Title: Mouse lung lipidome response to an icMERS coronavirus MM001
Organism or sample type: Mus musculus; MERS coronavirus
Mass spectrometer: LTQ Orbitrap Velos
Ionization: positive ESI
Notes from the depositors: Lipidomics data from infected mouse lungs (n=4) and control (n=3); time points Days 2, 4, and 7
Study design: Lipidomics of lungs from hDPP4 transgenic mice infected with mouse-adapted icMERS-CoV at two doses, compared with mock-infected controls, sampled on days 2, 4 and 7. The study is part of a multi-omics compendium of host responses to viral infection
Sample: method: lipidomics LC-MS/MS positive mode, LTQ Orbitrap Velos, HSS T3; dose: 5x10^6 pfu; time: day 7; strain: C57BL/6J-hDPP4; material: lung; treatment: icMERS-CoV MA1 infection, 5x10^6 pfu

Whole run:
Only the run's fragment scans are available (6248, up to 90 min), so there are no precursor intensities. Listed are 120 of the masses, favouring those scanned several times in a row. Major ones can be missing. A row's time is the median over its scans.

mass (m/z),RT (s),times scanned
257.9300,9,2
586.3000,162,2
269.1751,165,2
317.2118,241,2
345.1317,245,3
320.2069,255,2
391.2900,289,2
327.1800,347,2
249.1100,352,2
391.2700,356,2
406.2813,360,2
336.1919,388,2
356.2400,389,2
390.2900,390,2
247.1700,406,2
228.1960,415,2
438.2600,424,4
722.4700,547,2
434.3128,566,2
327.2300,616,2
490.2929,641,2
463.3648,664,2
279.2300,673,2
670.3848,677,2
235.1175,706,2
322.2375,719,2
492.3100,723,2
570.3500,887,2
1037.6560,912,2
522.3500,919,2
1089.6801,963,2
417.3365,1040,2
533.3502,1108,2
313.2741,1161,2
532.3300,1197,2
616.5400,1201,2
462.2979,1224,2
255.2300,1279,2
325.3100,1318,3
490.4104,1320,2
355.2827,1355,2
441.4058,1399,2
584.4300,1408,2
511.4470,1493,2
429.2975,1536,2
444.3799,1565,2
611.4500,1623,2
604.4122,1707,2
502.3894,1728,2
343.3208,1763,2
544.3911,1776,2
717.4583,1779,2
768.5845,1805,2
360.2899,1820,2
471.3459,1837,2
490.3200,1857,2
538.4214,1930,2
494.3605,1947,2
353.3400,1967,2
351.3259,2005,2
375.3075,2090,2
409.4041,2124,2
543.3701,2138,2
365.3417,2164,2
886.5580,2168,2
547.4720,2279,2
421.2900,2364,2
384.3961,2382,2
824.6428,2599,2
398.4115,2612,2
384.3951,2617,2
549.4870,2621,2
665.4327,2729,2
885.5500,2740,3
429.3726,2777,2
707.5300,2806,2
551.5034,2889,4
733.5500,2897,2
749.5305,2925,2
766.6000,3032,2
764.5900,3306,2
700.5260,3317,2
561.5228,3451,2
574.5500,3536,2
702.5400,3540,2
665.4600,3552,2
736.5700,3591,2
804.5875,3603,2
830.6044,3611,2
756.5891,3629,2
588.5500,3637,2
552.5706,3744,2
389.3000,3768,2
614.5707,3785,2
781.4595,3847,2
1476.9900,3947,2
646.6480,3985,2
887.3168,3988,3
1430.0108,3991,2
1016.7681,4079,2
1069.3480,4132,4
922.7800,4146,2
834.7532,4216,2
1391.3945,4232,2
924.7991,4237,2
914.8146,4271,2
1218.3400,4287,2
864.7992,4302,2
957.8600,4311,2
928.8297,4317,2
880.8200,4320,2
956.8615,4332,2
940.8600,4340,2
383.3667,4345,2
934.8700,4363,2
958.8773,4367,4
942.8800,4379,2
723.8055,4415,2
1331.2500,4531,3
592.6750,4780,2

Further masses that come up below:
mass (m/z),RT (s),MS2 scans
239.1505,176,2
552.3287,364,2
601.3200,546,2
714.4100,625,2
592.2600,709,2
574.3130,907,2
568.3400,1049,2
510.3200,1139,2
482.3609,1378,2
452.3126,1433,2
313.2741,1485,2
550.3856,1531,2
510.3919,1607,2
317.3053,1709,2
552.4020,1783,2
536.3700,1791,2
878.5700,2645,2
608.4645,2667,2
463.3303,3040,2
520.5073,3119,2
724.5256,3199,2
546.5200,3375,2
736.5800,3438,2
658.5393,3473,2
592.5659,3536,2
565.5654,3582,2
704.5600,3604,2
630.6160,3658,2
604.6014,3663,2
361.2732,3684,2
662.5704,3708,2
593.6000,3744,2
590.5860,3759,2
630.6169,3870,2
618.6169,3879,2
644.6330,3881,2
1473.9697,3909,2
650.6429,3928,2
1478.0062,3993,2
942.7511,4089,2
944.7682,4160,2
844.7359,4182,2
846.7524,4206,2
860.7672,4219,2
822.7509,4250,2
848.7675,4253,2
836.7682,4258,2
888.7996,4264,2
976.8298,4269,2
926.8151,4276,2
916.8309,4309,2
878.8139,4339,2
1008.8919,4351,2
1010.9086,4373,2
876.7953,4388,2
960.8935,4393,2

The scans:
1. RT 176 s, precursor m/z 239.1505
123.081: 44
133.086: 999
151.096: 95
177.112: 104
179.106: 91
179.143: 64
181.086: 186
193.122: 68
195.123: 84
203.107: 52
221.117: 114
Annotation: [M+H]+ of C10H22O6, probably pentaethylene glycol, OCCOCCOCCOCCOCCO. (p = 0.86). Class: Organooxygen compounds.
Assigned peaks: 195.123 C8H19O5+; 177.112 C8H17O4+ (piece *CCOCCOCCOCCO); 151.096 C6H15O4+ (piece *OCCOCCOCCO); 133.086 C6H13O3+ (piece *CCOCCOCCO); 123.081 C8H11O+
Structure candidates for C10H22O6 [M+H]+, most likely first: pentaethylene glycol, OCCOCCOCCOCCOCCO: 0.86; not listed: 0.14

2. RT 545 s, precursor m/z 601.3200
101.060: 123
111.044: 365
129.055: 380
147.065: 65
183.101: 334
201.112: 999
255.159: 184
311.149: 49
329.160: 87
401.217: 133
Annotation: [M+H]+ of C30H48O12, probably (AA-BD)3 cyclic, O=C1CCCCC(=O)OCCCCOC(=O)CCCCC(=O)OCCCCOC(=O)CCCCC(=O)OCCCCO1. (p = 0.81). Class: Carboxylic acids and derivatives.
Assigned peaks: 401.217 C20H33O8+; 329.160 C16H25O7+; 311.149 C16H23O6+; 255.159 C14H23O4+; 201.112 C10H17O4+; 183.101 C10H15O3+; 147.065 C6H11O4+; 129.055 C6H9O3+; 111.044 C6H7O2+; 101.060 C5H9O2+
Structure candidates for C30H48O12 [M+H]+, most likely first: (AA-BD)3 cyclic, O=C1CCCCC(=O)OCCCCOC(=O)CCCCC(=O)OCCCCOC(=O)CCCCC(=O)OCCCCO1: 0.81; not listed: 0.19

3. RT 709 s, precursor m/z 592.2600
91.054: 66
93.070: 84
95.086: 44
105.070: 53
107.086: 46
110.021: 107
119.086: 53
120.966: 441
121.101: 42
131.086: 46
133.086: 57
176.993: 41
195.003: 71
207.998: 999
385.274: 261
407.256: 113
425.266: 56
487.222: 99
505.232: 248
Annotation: Likely the lipid LPS 22:6 (C28H44NO9P, [M+Na]+). (p = 0.78).
Assigned peaks: 207.998 C3H8NNaO6P+; 195.003 C3H9NaO6P+; 176.993 C3H7NaO5P+; 133.086 C6H13O3+; 131.086 C10H11+; 121.101 C9H13+; 119.086 C9H11+; 110.021 C3H5NNaO2+; 107.086 C8H11+; 105.070 C8H9+; 95.086 C7H11+; 93.070 C7H9+; 91.054 C7H7+

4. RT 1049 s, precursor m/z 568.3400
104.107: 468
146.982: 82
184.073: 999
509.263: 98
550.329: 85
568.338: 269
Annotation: Likely the lipid LPC 22:6 (C30H50NO7P, [M+H]+). (p = 0.85).
Assigned peaks: 568.338 C30H51NO7P+ precursor; 550.329 C30H49NO6P+; 509.263 C27H42O7P+; 184.073 C5H15NO4P+; 104.107 C5H14NO+

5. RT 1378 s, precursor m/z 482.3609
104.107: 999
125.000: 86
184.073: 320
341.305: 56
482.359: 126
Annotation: LPC O-16:0, C24H52NO6P, [M+H]+ (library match). The isomer PC O-16:0 fits about as well. Class: ether lysophosphatidylcholine.
Assigned peaks: 482.359 C24H53NO6P+ precursor; 184.073 C5H15NO4P+; 125.000 C2H6O4P+; 104.107 C5H14NO+

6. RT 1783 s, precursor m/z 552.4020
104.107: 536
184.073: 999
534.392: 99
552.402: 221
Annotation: Level 3: LPC 20:0 | C28H58NO7P | [M+H]+.
Assigned peaks: 552.402 C28H59NO7P+ precursor; 534.392 C28H57NO6P+; 184.073 C5H15NO4P+; 104.107 C5H14NO+

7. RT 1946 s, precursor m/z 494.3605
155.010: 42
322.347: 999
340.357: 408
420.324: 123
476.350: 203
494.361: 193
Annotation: Lipid LPE O-20:1 (C25H52NO6P, [M+H]+); chains and positions are not fixed. (p = 0.91).
Assigned peaks: 494.361 C25H53NO6P+ precursor; 476.350 C25H51NO5P+; 420.324 C22H47NO4P+; 340.357 C22H46NO+; 322.347 C22H44N+; 155.010 C3H8O5P+

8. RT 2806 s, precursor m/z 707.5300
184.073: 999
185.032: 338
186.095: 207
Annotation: Likely the lipid PC 29:1 (C37H72NO8P, [M+NH4]+). (p = 0.72).
Assigned peaks: 185.032 C3H10N2O5P+; 184.073 C5H15NO4P+

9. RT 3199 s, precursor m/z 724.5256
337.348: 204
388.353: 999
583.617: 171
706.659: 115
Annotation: A weak lead: PE 36:3, C41H76NO8P, [M+H-H2O]+. (p = 0.59).
Assigned peaks: 337.348 C23H45O+

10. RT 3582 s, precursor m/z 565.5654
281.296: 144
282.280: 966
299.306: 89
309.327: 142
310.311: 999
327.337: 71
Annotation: [M+H]+ of C36H72N2O2; probably N-[2-(hexadecanoylamino)ethyl]octadecanamide, CCCCCCCCCCCCCCCCCC(=O)NCCNC(=O)CCCCCCCCCCCCCCC or a near isomer. (p = 0.73). Class: Fatty Acyls.
Assigned peaks: 327.337 C20H43N2O+; 310.311 C20H40NO+; 309.327 C20H41N2+; 299.306 C18H39N2O+; 282.280 C18H36NO+; 281.296 C18H37N2+

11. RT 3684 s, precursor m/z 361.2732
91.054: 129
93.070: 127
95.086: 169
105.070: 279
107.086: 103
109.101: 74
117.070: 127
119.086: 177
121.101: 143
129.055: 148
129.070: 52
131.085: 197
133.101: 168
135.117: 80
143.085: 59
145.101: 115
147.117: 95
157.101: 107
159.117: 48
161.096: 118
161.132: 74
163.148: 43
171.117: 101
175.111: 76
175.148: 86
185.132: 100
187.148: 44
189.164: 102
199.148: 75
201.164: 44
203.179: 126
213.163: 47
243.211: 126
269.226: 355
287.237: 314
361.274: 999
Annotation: Likely the lipid MG 20:4 (C23H38O4, [M+H-H2O]+). (p = 0.82).
Assigned peaks: 361.274 C23H37O3+ precursor; 287.237 C20H31O+; 269.226 C20H29+; 243.211 C18H27+; 213.163 C16H21+; 203.179 C15H23+; 201.164 C15H21+; 199.148 C15H19+; 189.164 C14H21+; 187.148 C14H19+; 185.132 C14H17+; 175.148 C13H19+; 175.111 C12H15O+; 171.117 C13H15+; 163.148 C12H19+; 161.132 C12H17+; 161.096 C11H13O+; 159.117 C12H15+; 157.101 C12H13+; 147.117 C11H15+; 145.101 C11H13+; 143.085 C11H11+; 135.117 C10H15+; 133.101 C10H13+; 131.085 C10H11+; 129.070 C10H9+; 129.055 C6H9O3+; 121.101 C9H13+; 119.086 C9H11+; 117.070 C9H9+; 109.101 C8H13+; 107.086 C8H11+; 105.070 C8H9+; 95.086 C7H11+; 93.070 C7H9+; 91.054 C7H7+

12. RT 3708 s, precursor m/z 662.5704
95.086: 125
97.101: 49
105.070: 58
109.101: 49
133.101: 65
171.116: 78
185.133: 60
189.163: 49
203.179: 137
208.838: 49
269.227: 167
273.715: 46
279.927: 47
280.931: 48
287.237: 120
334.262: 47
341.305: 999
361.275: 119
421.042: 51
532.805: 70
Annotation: Tentative: DG 18:0_20:4 (C41H72O5, [M+NH4]+). (diacylglycerol).
Assigned peaks: 361.275 C23H37O3+; 341.305 C21H41O3+; 287.237 C20H31O+; 269.227 C20H29+; 203.179 C15H23+; 189.163 C14H21+; 185.133 C14H17+; 171.116 C13H15+; 133.101 C10H13+; 109.101 C8H13+; 105.070 C8H9+; 97.101 C7H13+; 95.086 C7H11+

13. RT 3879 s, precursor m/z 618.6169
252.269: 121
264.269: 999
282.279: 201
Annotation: The fragments point to ceramide: Cer 18:1;O2/23:0, C41H81NO3, [M+H-H2O]+.
Assigned peaks: 282.279 C18H36NO+; 264.269 C18H34N+; 252.269 C17H34N+

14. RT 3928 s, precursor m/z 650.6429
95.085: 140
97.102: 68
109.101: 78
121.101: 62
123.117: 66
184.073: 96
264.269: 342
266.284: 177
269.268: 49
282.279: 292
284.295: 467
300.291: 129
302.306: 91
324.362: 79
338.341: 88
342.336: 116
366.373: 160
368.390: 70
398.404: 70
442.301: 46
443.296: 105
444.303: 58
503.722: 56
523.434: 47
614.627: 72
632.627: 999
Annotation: The fragments point to ceramide: Cer 18:1;O2/24:0, C42H83NO3, [M+H]+. Double-bond positions are not determined.
Assigned peaks: 614.627 C42H80NO+; 368.390 C24H50NO+; 366.373 C24H48NO+; 342.336 C21H44NO2+; 338.341 C22H44NO+; 324.362 C22H46N+; 302.306 C18H40NO2+; 300.291 C18H38NO2+; 284.295 C18H38NO+; 282.279 C18H36NO+; 266.284 C18H36N+; 264.269 C18H34N+; 123.117 C9H15+; 121.101 C9H13+; 109.101 C8H13+; 97.102 C7H13+; 95.085 C7H11+

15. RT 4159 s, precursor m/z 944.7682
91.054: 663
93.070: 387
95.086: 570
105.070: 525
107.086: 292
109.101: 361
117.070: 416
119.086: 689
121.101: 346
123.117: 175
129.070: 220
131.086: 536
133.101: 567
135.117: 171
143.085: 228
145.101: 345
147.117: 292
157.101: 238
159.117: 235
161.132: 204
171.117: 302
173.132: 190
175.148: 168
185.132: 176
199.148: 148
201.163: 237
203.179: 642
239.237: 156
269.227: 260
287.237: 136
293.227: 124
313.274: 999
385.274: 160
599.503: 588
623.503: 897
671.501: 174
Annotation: Lipid: TG 58:10 (C61H98O6, [M+NH4]+).
Assigned peaks: 671.501 C45H67O4+; 623.503 C41H67O4+; 599.503 C39H67O4+; 385.274 C25H37O3+; 313.274 C19H37O3+; 293.227 C22H29+; 287.237 C20H31O+; 269.227 C20H29+; 239.237 C16H31O+; 203.179 C15H23+; 201.163 C15H21+; 199.148 C15H19+; 185.132 C14H17+; 175.148 C13H19+; 173.132 C13H17+; 171.117 C13H15+; 161.132 C12H17+; 159.117 C12H15+; 157.101 C12H13+; 147.117 C11H15+; 145.101 C11H13+; 143.085 C11H11+; 135.117 C10H15+; 133.101 C10H13+; 131.086 C10H11+; 129.070 C10H9+; 123.117 C9H15+; 121.101 C9H13+; 119.086 C9H11+; 117.070 C9H9+; 109.101 C8H13+; 107.086 C8H11+; 105.070 C8H9+; 95.086 C7H11+; 93.070 C7H9+; 91.054 C7H7+

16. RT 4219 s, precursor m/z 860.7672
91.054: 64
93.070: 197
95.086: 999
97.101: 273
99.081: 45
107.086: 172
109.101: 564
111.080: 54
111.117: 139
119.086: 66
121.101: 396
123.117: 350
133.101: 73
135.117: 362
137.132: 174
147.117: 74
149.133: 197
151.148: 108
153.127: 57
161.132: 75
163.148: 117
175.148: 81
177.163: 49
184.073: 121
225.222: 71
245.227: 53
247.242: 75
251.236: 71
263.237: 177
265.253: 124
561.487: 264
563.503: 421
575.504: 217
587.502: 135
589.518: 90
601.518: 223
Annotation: Lipid: TG 51:3 (C54H98O6, [M+NH4]+).
Assigned peaks: 601.518 C39H69O4+; 589.518 C38H69O4+; 587.502 C38H67O4+; 575.504 C37H67O4+; 563.503 C36H67O4+; 561.487 C36H65O4+; 265.253 C18H33O+; 263.237 C18H31O+; 251.236 C17H31O+; 247.242 C18H31+; 245.227 C18H29+; 225.222 C15H29O+; 177.163 C13H21+; 175.148 C13H19+; 163.148 C12H19+; 161.132 C12H17+; 153.127 C10H17O+; 151.148 C11H19+; 149.133 C11H17+; 147.117 C11H15+; 137.132 C10H17+; 135.117 C10H15+; 133.101 C10H13+; 123.117 C9H15+; 121.101 C9H13+; 119.086 C9H11+; 111.117 C8H15+; 111.080 C7H11O+; 109.101 C8H13+; 107.086 C8H11+; 99.081 C6H11O+; 97.101 C7H13+; 95.086 C7H11+; 93.070 C7H9+; 91.054 C7H7+

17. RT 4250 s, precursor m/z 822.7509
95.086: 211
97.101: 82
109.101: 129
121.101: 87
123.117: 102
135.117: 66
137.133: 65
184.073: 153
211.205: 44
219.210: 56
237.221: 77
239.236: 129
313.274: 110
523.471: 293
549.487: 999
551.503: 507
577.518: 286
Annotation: Level 3: TG 48:1 | C51H96O6 | [M+NH4]+.
Assigned peaks: 577.518 C37H69O4+; 551.503 C35H67O4+; 549.487 C35H65O4+; 523.471 C33H63O4+; 313.274 C19H37O3+; 239.236 C16H31O+; 237.221 C16H29O+; 219.210 C16H27+; 211.205 C14H27O+; 137.133 C10H17+; 135.117 C10H15+; 123.117 C9H15+; 121.101 C9H13+; 109.101 C8H13+; 97.101 C7H13+; 95.086 C7H11+

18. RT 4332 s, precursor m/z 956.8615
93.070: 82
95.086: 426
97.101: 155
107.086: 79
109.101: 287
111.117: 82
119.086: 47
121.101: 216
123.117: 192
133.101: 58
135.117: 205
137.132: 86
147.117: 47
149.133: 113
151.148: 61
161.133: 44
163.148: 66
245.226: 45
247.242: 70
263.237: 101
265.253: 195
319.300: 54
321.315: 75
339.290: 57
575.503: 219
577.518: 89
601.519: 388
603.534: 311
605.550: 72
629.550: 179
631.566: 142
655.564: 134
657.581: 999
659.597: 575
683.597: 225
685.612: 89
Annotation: Level 3: TG 58:4 | C61H110O6 | [M+NH4]+. Only the total of carbons and double bonds is known.
Assigned peaks: 685.612 C45H81O4+; 683.597 C45H79O4+; 659.597 C43H79O4+; 657.581 C43H77O4+; 655.564 C43H75O4+; 631.566 C41H75O4+; 629.550 C41H73O4+; 605.550 C39H73O4+; 603.534 C39H71O4+; 601.519 C39H69O4+; 577.518 C37H69O4+; 575.503 C37H67O4+; 339.290 C21H39O3+; 321.315 C22H41O+; 319.300 C22H39O+; 265.253 C18H33O+; 263.237 C18H31O+; 247.242 C18H31+; 245.226 C18H29+; 163.148 C12H19+; 161.133 C12H17+; 151.148 C11H19+; 149.133 C11H17+; 147.117 C11H15+; 137.132 C10H17+; 135.117 C10H15+; 133.101 C10H13+; 123.117 C9H15+; 121.101 C9H13+; 119.086 C9H11+; 111.117 C8H15+; 109.101 C8H13+; 107.086 C8H11+; 97.101 C7H13+; 95.086 C7H11+; 93.070 C7H9+

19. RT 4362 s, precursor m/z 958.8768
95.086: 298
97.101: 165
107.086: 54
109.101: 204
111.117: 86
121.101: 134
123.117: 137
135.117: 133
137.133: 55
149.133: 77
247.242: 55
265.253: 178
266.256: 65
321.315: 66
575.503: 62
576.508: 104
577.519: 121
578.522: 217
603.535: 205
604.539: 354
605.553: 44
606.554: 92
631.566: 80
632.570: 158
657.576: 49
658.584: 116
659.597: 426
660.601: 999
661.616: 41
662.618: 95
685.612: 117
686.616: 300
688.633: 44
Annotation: Level 3: TG 58:3 | C61H112O6 | [M+NH4]+.
Assigned peaks: 686.616 C45H82O4+•; 685.612 C45H81O4+; 661.616 C43H81O4+; 660.601 C43H80O4+•; 659.597 C43H79O4+; 632.570 C41H76O4+•; 631.566 C41H75O4+; 605.553 C39H73O4+; 604.539 C39H72O4+•; 603.535 C39H71O4+; 577.519 C37H69O4+; 576.508 C37H68O4+•; 575.503 C37H67O4+; 321.315 C22H41O+; 265.253 C18H33O+; 247.242 C18H31+; 149.133 C11H17+; 137.133 C10H17+; 135.117 C10H15+; 123.117 C9H15+; 121.101 C9H13+; 111.117 C8H15+; 109.101 C8H13+; 107.086 C8H11+; 97.101 C7H13+; 95.086 C7H11+

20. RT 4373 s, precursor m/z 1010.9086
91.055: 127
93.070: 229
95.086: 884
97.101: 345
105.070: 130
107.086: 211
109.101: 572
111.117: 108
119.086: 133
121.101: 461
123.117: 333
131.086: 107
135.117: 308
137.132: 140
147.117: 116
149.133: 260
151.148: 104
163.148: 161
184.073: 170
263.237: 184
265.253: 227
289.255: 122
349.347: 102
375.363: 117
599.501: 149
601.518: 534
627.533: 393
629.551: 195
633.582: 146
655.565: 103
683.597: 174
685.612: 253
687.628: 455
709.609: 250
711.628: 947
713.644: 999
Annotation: Lipid: TG 62:5 (C65H116O6, [M+NH4]+).
Assigned peaks: 713.644 C47H85O4+; 711.628 C47H83O4+; 709.609 C47H81O4+; 687.628 C45H83O4+; 685.612 C45H81O4+; 683.597 C45H79O4+; 655.565 C43H75O4+; 633.582 C41H77O4+; 629.551 C41H73O4+; 627.533 C41H71O4+; 601.518 C39H69O4+; 599.501 C39H67O4+; 375.363 C26H47O+; 349.347 C24H45O+; 289.255 C20H33O+; 265.253 C18H33O+; 263.237 C18H31O+; 163.148 C12H19+; 151.148 C11H19+; 149.133 C11H17+; 147.117 C11H15+; 137.132 C10H17+; 135.117 C10H15+; 131.086 C10H11+; 123.117 C9H15+; 121.101 C9H13+; 119.086 C9H11+; 111.117 C8H15+; 109.101 C8H13+; 107.086 C8H11+; 105.070 C8H9+; 97.101 C7H13+; 95.086 C7H11+; 93.070 C7H9+; 91.055 C7H7+

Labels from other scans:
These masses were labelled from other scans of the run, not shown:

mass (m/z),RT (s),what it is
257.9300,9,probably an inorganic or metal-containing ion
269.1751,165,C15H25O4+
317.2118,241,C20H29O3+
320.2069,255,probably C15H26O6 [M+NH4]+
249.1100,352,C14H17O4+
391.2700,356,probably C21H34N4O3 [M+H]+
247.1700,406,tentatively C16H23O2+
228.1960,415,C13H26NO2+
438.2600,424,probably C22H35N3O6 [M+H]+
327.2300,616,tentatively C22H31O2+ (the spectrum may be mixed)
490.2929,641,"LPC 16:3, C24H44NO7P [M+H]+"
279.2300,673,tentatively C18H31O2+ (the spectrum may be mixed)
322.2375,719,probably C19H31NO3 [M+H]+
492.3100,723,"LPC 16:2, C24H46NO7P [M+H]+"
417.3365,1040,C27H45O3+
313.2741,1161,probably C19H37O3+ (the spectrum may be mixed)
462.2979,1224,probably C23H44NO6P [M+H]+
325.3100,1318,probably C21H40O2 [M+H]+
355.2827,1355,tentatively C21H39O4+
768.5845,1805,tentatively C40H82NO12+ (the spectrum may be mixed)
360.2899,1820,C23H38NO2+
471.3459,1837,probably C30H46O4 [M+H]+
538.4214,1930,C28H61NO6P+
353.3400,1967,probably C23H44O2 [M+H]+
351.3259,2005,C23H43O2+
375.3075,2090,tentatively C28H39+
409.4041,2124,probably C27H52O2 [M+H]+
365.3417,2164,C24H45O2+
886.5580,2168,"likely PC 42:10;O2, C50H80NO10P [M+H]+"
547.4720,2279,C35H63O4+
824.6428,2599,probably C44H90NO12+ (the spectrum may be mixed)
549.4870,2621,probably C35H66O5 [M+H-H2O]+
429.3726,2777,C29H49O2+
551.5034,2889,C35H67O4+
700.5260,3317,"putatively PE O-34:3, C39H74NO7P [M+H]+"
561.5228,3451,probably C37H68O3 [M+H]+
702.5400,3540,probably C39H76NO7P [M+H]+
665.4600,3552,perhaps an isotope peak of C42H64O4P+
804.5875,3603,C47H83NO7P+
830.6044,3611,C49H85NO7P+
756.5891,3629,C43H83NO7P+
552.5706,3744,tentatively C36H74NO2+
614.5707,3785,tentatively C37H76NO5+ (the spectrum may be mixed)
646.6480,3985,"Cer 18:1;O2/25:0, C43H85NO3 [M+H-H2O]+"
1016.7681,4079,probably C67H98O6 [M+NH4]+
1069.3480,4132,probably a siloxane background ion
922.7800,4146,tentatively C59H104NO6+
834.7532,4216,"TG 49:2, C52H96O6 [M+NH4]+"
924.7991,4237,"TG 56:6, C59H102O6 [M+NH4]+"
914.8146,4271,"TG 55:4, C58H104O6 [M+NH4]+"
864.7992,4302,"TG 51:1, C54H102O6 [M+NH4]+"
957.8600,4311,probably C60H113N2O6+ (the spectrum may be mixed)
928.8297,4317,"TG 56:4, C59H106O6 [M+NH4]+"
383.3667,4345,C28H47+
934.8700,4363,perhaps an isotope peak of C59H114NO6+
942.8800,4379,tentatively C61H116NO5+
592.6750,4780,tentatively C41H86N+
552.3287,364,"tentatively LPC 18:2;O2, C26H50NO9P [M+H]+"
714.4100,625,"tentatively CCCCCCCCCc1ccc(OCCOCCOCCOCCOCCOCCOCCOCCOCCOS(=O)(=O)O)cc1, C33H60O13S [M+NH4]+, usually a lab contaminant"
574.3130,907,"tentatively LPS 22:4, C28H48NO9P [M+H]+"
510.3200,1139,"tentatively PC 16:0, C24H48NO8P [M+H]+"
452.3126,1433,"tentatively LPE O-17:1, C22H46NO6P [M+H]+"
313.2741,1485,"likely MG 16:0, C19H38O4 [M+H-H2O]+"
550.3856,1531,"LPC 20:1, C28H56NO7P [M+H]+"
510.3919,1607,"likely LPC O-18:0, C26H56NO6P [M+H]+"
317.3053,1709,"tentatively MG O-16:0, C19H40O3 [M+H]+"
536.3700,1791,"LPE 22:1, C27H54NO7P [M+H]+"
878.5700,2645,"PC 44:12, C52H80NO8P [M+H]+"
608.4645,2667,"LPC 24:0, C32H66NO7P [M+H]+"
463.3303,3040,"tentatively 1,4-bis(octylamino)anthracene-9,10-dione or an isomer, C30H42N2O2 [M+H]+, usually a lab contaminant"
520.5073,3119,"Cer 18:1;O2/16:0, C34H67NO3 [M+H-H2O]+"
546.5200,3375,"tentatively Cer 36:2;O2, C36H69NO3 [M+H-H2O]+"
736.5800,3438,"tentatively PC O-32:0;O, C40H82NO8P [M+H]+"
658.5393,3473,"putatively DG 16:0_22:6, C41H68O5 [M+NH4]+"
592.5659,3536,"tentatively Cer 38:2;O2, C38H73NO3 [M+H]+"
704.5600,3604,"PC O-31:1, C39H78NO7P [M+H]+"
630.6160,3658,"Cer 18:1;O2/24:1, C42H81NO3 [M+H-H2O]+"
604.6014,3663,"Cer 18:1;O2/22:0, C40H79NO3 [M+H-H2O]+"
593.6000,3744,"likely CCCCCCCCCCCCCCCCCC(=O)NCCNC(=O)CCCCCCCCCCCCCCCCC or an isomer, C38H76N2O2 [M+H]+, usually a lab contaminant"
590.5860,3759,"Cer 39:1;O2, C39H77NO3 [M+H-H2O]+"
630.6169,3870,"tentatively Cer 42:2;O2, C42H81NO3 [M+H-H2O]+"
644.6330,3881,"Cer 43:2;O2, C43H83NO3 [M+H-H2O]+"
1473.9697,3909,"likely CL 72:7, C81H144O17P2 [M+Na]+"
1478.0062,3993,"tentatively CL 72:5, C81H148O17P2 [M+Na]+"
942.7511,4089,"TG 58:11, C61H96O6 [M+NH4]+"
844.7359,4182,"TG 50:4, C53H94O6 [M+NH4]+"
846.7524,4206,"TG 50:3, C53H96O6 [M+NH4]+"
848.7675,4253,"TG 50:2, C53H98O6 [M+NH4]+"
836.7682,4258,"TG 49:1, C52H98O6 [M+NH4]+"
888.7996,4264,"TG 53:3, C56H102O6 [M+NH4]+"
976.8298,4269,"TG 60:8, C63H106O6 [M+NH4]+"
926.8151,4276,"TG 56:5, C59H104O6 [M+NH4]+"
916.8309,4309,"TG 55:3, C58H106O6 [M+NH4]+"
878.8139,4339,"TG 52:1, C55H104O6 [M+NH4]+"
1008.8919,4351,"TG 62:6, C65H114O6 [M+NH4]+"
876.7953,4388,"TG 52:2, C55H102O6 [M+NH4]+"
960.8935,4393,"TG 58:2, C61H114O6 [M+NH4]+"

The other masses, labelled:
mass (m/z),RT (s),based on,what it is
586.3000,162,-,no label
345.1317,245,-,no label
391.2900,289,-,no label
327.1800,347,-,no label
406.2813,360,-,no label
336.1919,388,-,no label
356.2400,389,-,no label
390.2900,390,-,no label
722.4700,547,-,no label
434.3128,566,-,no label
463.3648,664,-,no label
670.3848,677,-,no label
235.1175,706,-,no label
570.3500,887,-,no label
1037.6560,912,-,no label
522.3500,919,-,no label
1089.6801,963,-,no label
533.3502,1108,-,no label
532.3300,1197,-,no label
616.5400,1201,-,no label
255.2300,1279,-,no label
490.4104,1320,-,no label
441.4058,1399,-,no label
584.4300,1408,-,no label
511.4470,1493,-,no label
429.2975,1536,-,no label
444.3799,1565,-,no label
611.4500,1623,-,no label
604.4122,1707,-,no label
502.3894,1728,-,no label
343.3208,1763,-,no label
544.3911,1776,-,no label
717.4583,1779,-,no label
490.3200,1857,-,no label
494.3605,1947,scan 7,"LPE O-20:1, C25H52NO6P [M+H]+"
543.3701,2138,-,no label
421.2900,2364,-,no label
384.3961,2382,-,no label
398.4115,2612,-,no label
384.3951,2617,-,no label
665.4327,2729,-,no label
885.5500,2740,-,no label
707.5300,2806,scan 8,"likely PC 29:1, C37H72NO8P [M+NH4]+"
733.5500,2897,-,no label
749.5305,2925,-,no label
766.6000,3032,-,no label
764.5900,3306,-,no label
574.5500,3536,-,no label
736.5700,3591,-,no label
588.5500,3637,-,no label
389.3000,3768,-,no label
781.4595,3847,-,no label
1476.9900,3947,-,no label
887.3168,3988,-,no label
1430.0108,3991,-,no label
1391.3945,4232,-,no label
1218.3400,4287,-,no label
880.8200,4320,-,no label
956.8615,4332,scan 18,"TG 58:4, C61H110O6 [M+NH4]+"
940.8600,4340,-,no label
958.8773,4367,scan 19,"TG 58:3, C61H112O6 [M+NH4]+"
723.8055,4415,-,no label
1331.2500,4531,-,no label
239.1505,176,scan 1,"likely pentaethylene glycol, C10H22O6 [M+H]+, usually a lab contaminant"
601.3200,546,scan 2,"likely (AA-BD)3 cyclic, C30H48O12 [M+H]+, usually a lab contaminant"
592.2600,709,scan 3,"likely LPS 22:6, C28H44NO9P [M+Na]+"
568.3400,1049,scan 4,"likely LPC 22:6, C30H50NO7P [M+H]+"
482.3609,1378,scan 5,"putatively LPC O-16:0 or an isomer, C24H52NO6P [M+H]+"
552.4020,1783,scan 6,"LPC 20:0, C28H58NO7P [M+H]+"
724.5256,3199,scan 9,"tentatively PE 36:3, C41H76NO8P [M+H-H2O]+"
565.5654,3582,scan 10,"likely N-[2-(hexadecanoylamino)ethyl]octadecanamide or an isomer, C36H72N2O2 [M+H]+, usually a lab contaminant"
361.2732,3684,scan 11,"likely MG 20:4, C23H38O4 [M+H-H2O]+"
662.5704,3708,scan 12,"tentatively DG 18:0_20:4 or an isomer, C41H72O5 [M+NH4]+"
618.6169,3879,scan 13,"Cer 18:1;O2/23:0, C41H81NO3 [M+H-H2O]+"
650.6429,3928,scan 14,"Cer 18:1;O2/24:0, C42H83NO3 [M+H]+"
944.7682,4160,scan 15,"TG 58:10, C61H98O6 [M+NH4]+"
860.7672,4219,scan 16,"TG 51:3, C54H98O6 [M+NH4]+"
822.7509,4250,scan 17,"TG 48:1, C51H96O6 [M+NH4]+"
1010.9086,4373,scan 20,"TG 62:5, C65H116O6 [M+NH4]+"

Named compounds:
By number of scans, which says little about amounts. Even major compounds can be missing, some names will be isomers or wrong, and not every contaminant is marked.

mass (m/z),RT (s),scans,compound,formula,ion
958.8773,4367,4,TG 58:3,C61H112O6,[M+NH4]+
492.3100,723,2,LPC 16:2,C24H46NO7P,[M+H]+
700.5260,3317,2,putatively PE O-34:3,C39H74NO7P,[M+H]+
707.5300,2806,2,likely PC 29:1,C37H72NO8P,[M+NH4]+
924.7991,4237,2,TG 56:6,C59H102O6,[M+NH4]+
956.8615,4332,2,TG 58:4,C61H110O6,[M+NH4]+
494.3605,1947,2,LPE O-20:1,C25H52NO6P,[M+H]+
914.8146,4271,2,TG 55:4,C58H104O6,[M+NH4]+
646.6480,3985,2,Cer 18:1;O2/25:0,C43H85NO3,[M+H-H2O]+
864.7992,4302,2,TG 51:1,C54H102O6,[M+NH4]+
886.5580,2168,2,likely PC 42:10;O2,C50H80NO10P,[M+H]+
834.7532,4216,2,TG 49:2,C52H96O6,[M+NH4]+
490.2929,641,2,LPC 16:3,C24H44NO7P,[M+H]+
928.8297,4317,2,TG 56:4,C59H106O6,[M+NH4]+
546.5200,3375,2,tentatively Cer 36:2;O2,C36H69NO3,[M+H-H2O]+
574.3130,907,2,tentatively LPS 22:4,C28H48NO9P,[M+H]+
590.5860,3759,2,Cer 39:1;O2,C39H77NO3,[M+H-H2O]+
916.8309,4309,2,TG 55:3,C58H106O6,[M+NH4]+
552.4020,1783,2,LPC 20:0,C28H58NO7P,[M+H]+
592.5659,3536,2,tentatively Cer 38:2;O2,C38H73NO3,[M+H]+
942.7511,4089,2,TG 58:11,C61H96O6,[M+NH4]+
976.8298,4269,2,TG 60:8,C63H106O6,[M+NH4]+
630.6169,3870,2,tentatively Cer 42:2;O2,C42H81NO3,[M+H-H2O]+
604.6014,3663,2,Cer 18:1;O2/22:0,C40H79NO3,[M+H-H2O]+
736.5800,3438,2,tentatively PC O-32:0;O,C40H82NO8P,[M+H]+
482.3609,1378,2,putatively LPC O-16:0 or an isomer,C24H52NO6P,[M+H]+
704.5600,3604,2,PC O-31:1,C39H78NO7P,[M+H]+
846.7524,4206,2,TG 50:3,C53H96O6,[M+NH4]+
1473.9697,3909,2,likely CL 72:7,C81H144O17P2,[M+Na]+
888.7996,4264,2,TG 53:3,C56H102O6,[M+NH4]+
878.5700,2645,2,PC 44:12,C52H80NO8P,[M+H]+
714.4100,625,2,"tentatively CCCCCCCCCc1ccc(OCCOCCOCCOCCOCCOCCOCCOCCOCCOS(=O)(=O)O)cc1, usually a lab contaminant",C33H60O13S,[M+NH4]+
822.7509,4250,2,TG 48:1,C51H96O6,[M+NH4]+
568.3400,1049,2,likely LPC 22:6,C30H50NO7P,[M+H]+
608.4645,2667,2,LPC 24:0,C32H66NO7P,[M+H]+
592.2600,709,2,likely LPS 22:6,C28H44NO9P,[M+Na]+
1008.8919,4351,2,TG 62:6,C65H114O6,[M+NH4]+
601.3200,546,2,"likely (AA-BD)3 cyclic, usually a lab contaminant",C30H48O12,[M+H]+
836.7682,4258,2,TG 49:1,C52H98O6,[M+NH4]+
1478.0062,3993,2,tentatively CL 72:5,C81H148O17P2,[M+Na]+
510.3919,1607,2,likely LPC O-18:0,C26H56NO6P,[M+H]+
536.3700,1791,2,LPE 22:1,C27H54NO7P,[M+H]+
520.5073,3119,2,Cer 18:1;O2/16:0,C34H67NO3,[M+H-H2O]+
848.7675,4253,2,TG 50:2,C53H98O6,[M+NH4]+
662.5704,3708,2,tentatively DG 18:0_20:4 or an isomer,C41H72O5,[M+NH4]+
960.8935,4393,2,TG 58:2,C61H114O6,[M+NH4]+
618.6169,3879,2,Cer 18:1;O2/23:0,C41H81NO3,[M+H-H2O]+
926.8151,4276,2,TG 56:5,C59H104O6,[M+NH4]+
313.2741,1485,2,likely MG 16:0,C19H38O4,[M+H-H2O]+
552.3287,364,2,tentatively LPC 18:2;O2,C26H50NO9P,[M+H]+
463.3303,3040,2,"tentatively 1,4-bis(octylamino)anthracene-9,10-dione or an isomer, usually a lab contaminant",C30H42N2O2,[M+H]+
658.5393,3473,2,putatively DG 16:0_22:6,C41H68O5,[M+NH4]+
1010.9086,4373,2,TG 62:5,C65H116O6,[M+NH4]+
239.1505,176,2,"likely pentaethylene glycol, usually a lab contaminant",C10H22O6,[M+H]+
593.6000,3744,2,"likely CCCCCCCCCCCCCCCCCC(=O)NCCNC(=O)CCCCCCCCCCCCCCCCC or an isomer, usually a lab contaminant",C38H76N2O2,[M+H]+
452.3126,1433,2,tentatively LPE O-17:1,C22H46NO6P,[M+H]+
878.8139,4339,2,TG 52:1,C55H104O6,[M+NH4]+
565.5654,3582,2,"likely N-[2-(hexadecanoylamino)ethyl]octadecanamide or an isomer, usually a lab contaminant",C36H72N2O2,[M+H]+
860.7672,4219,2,TG 51:3,C54H98O6,[M+NH4]+
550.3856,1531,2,LPC 20:1,C28H56NO7P,[M+H]+
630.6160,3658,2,Cer 18:1;O2/24:1,C42H81NO3,[M+H-H2O]+
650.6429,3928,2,Cer 18:1;O2/24:0,C42H83NO3,[M+H]+
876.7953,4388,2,TG 52:2,C55H102O6,[M+NH4]+
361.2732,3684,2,likely MG 20:4,C23H38O4,[M+H-H2O]+
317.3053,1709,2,tentatively MG O-16:0,C19H40O3,[M+H]+
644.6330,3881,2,Cer 43:2;O2,C43H83NO3,[M+H-H2O]+
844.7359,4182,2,TG 50:4,C53H94O6,[M+NH4]+
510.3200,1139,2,tentatively PC 16:0,C24H48NO8P,[M+H]+
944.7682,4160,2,TG 58:10,C61H98O6,[M+NH4]+
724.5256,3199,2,tentatively PE 36:3,C41H76NO8P,[M+H-H2O]+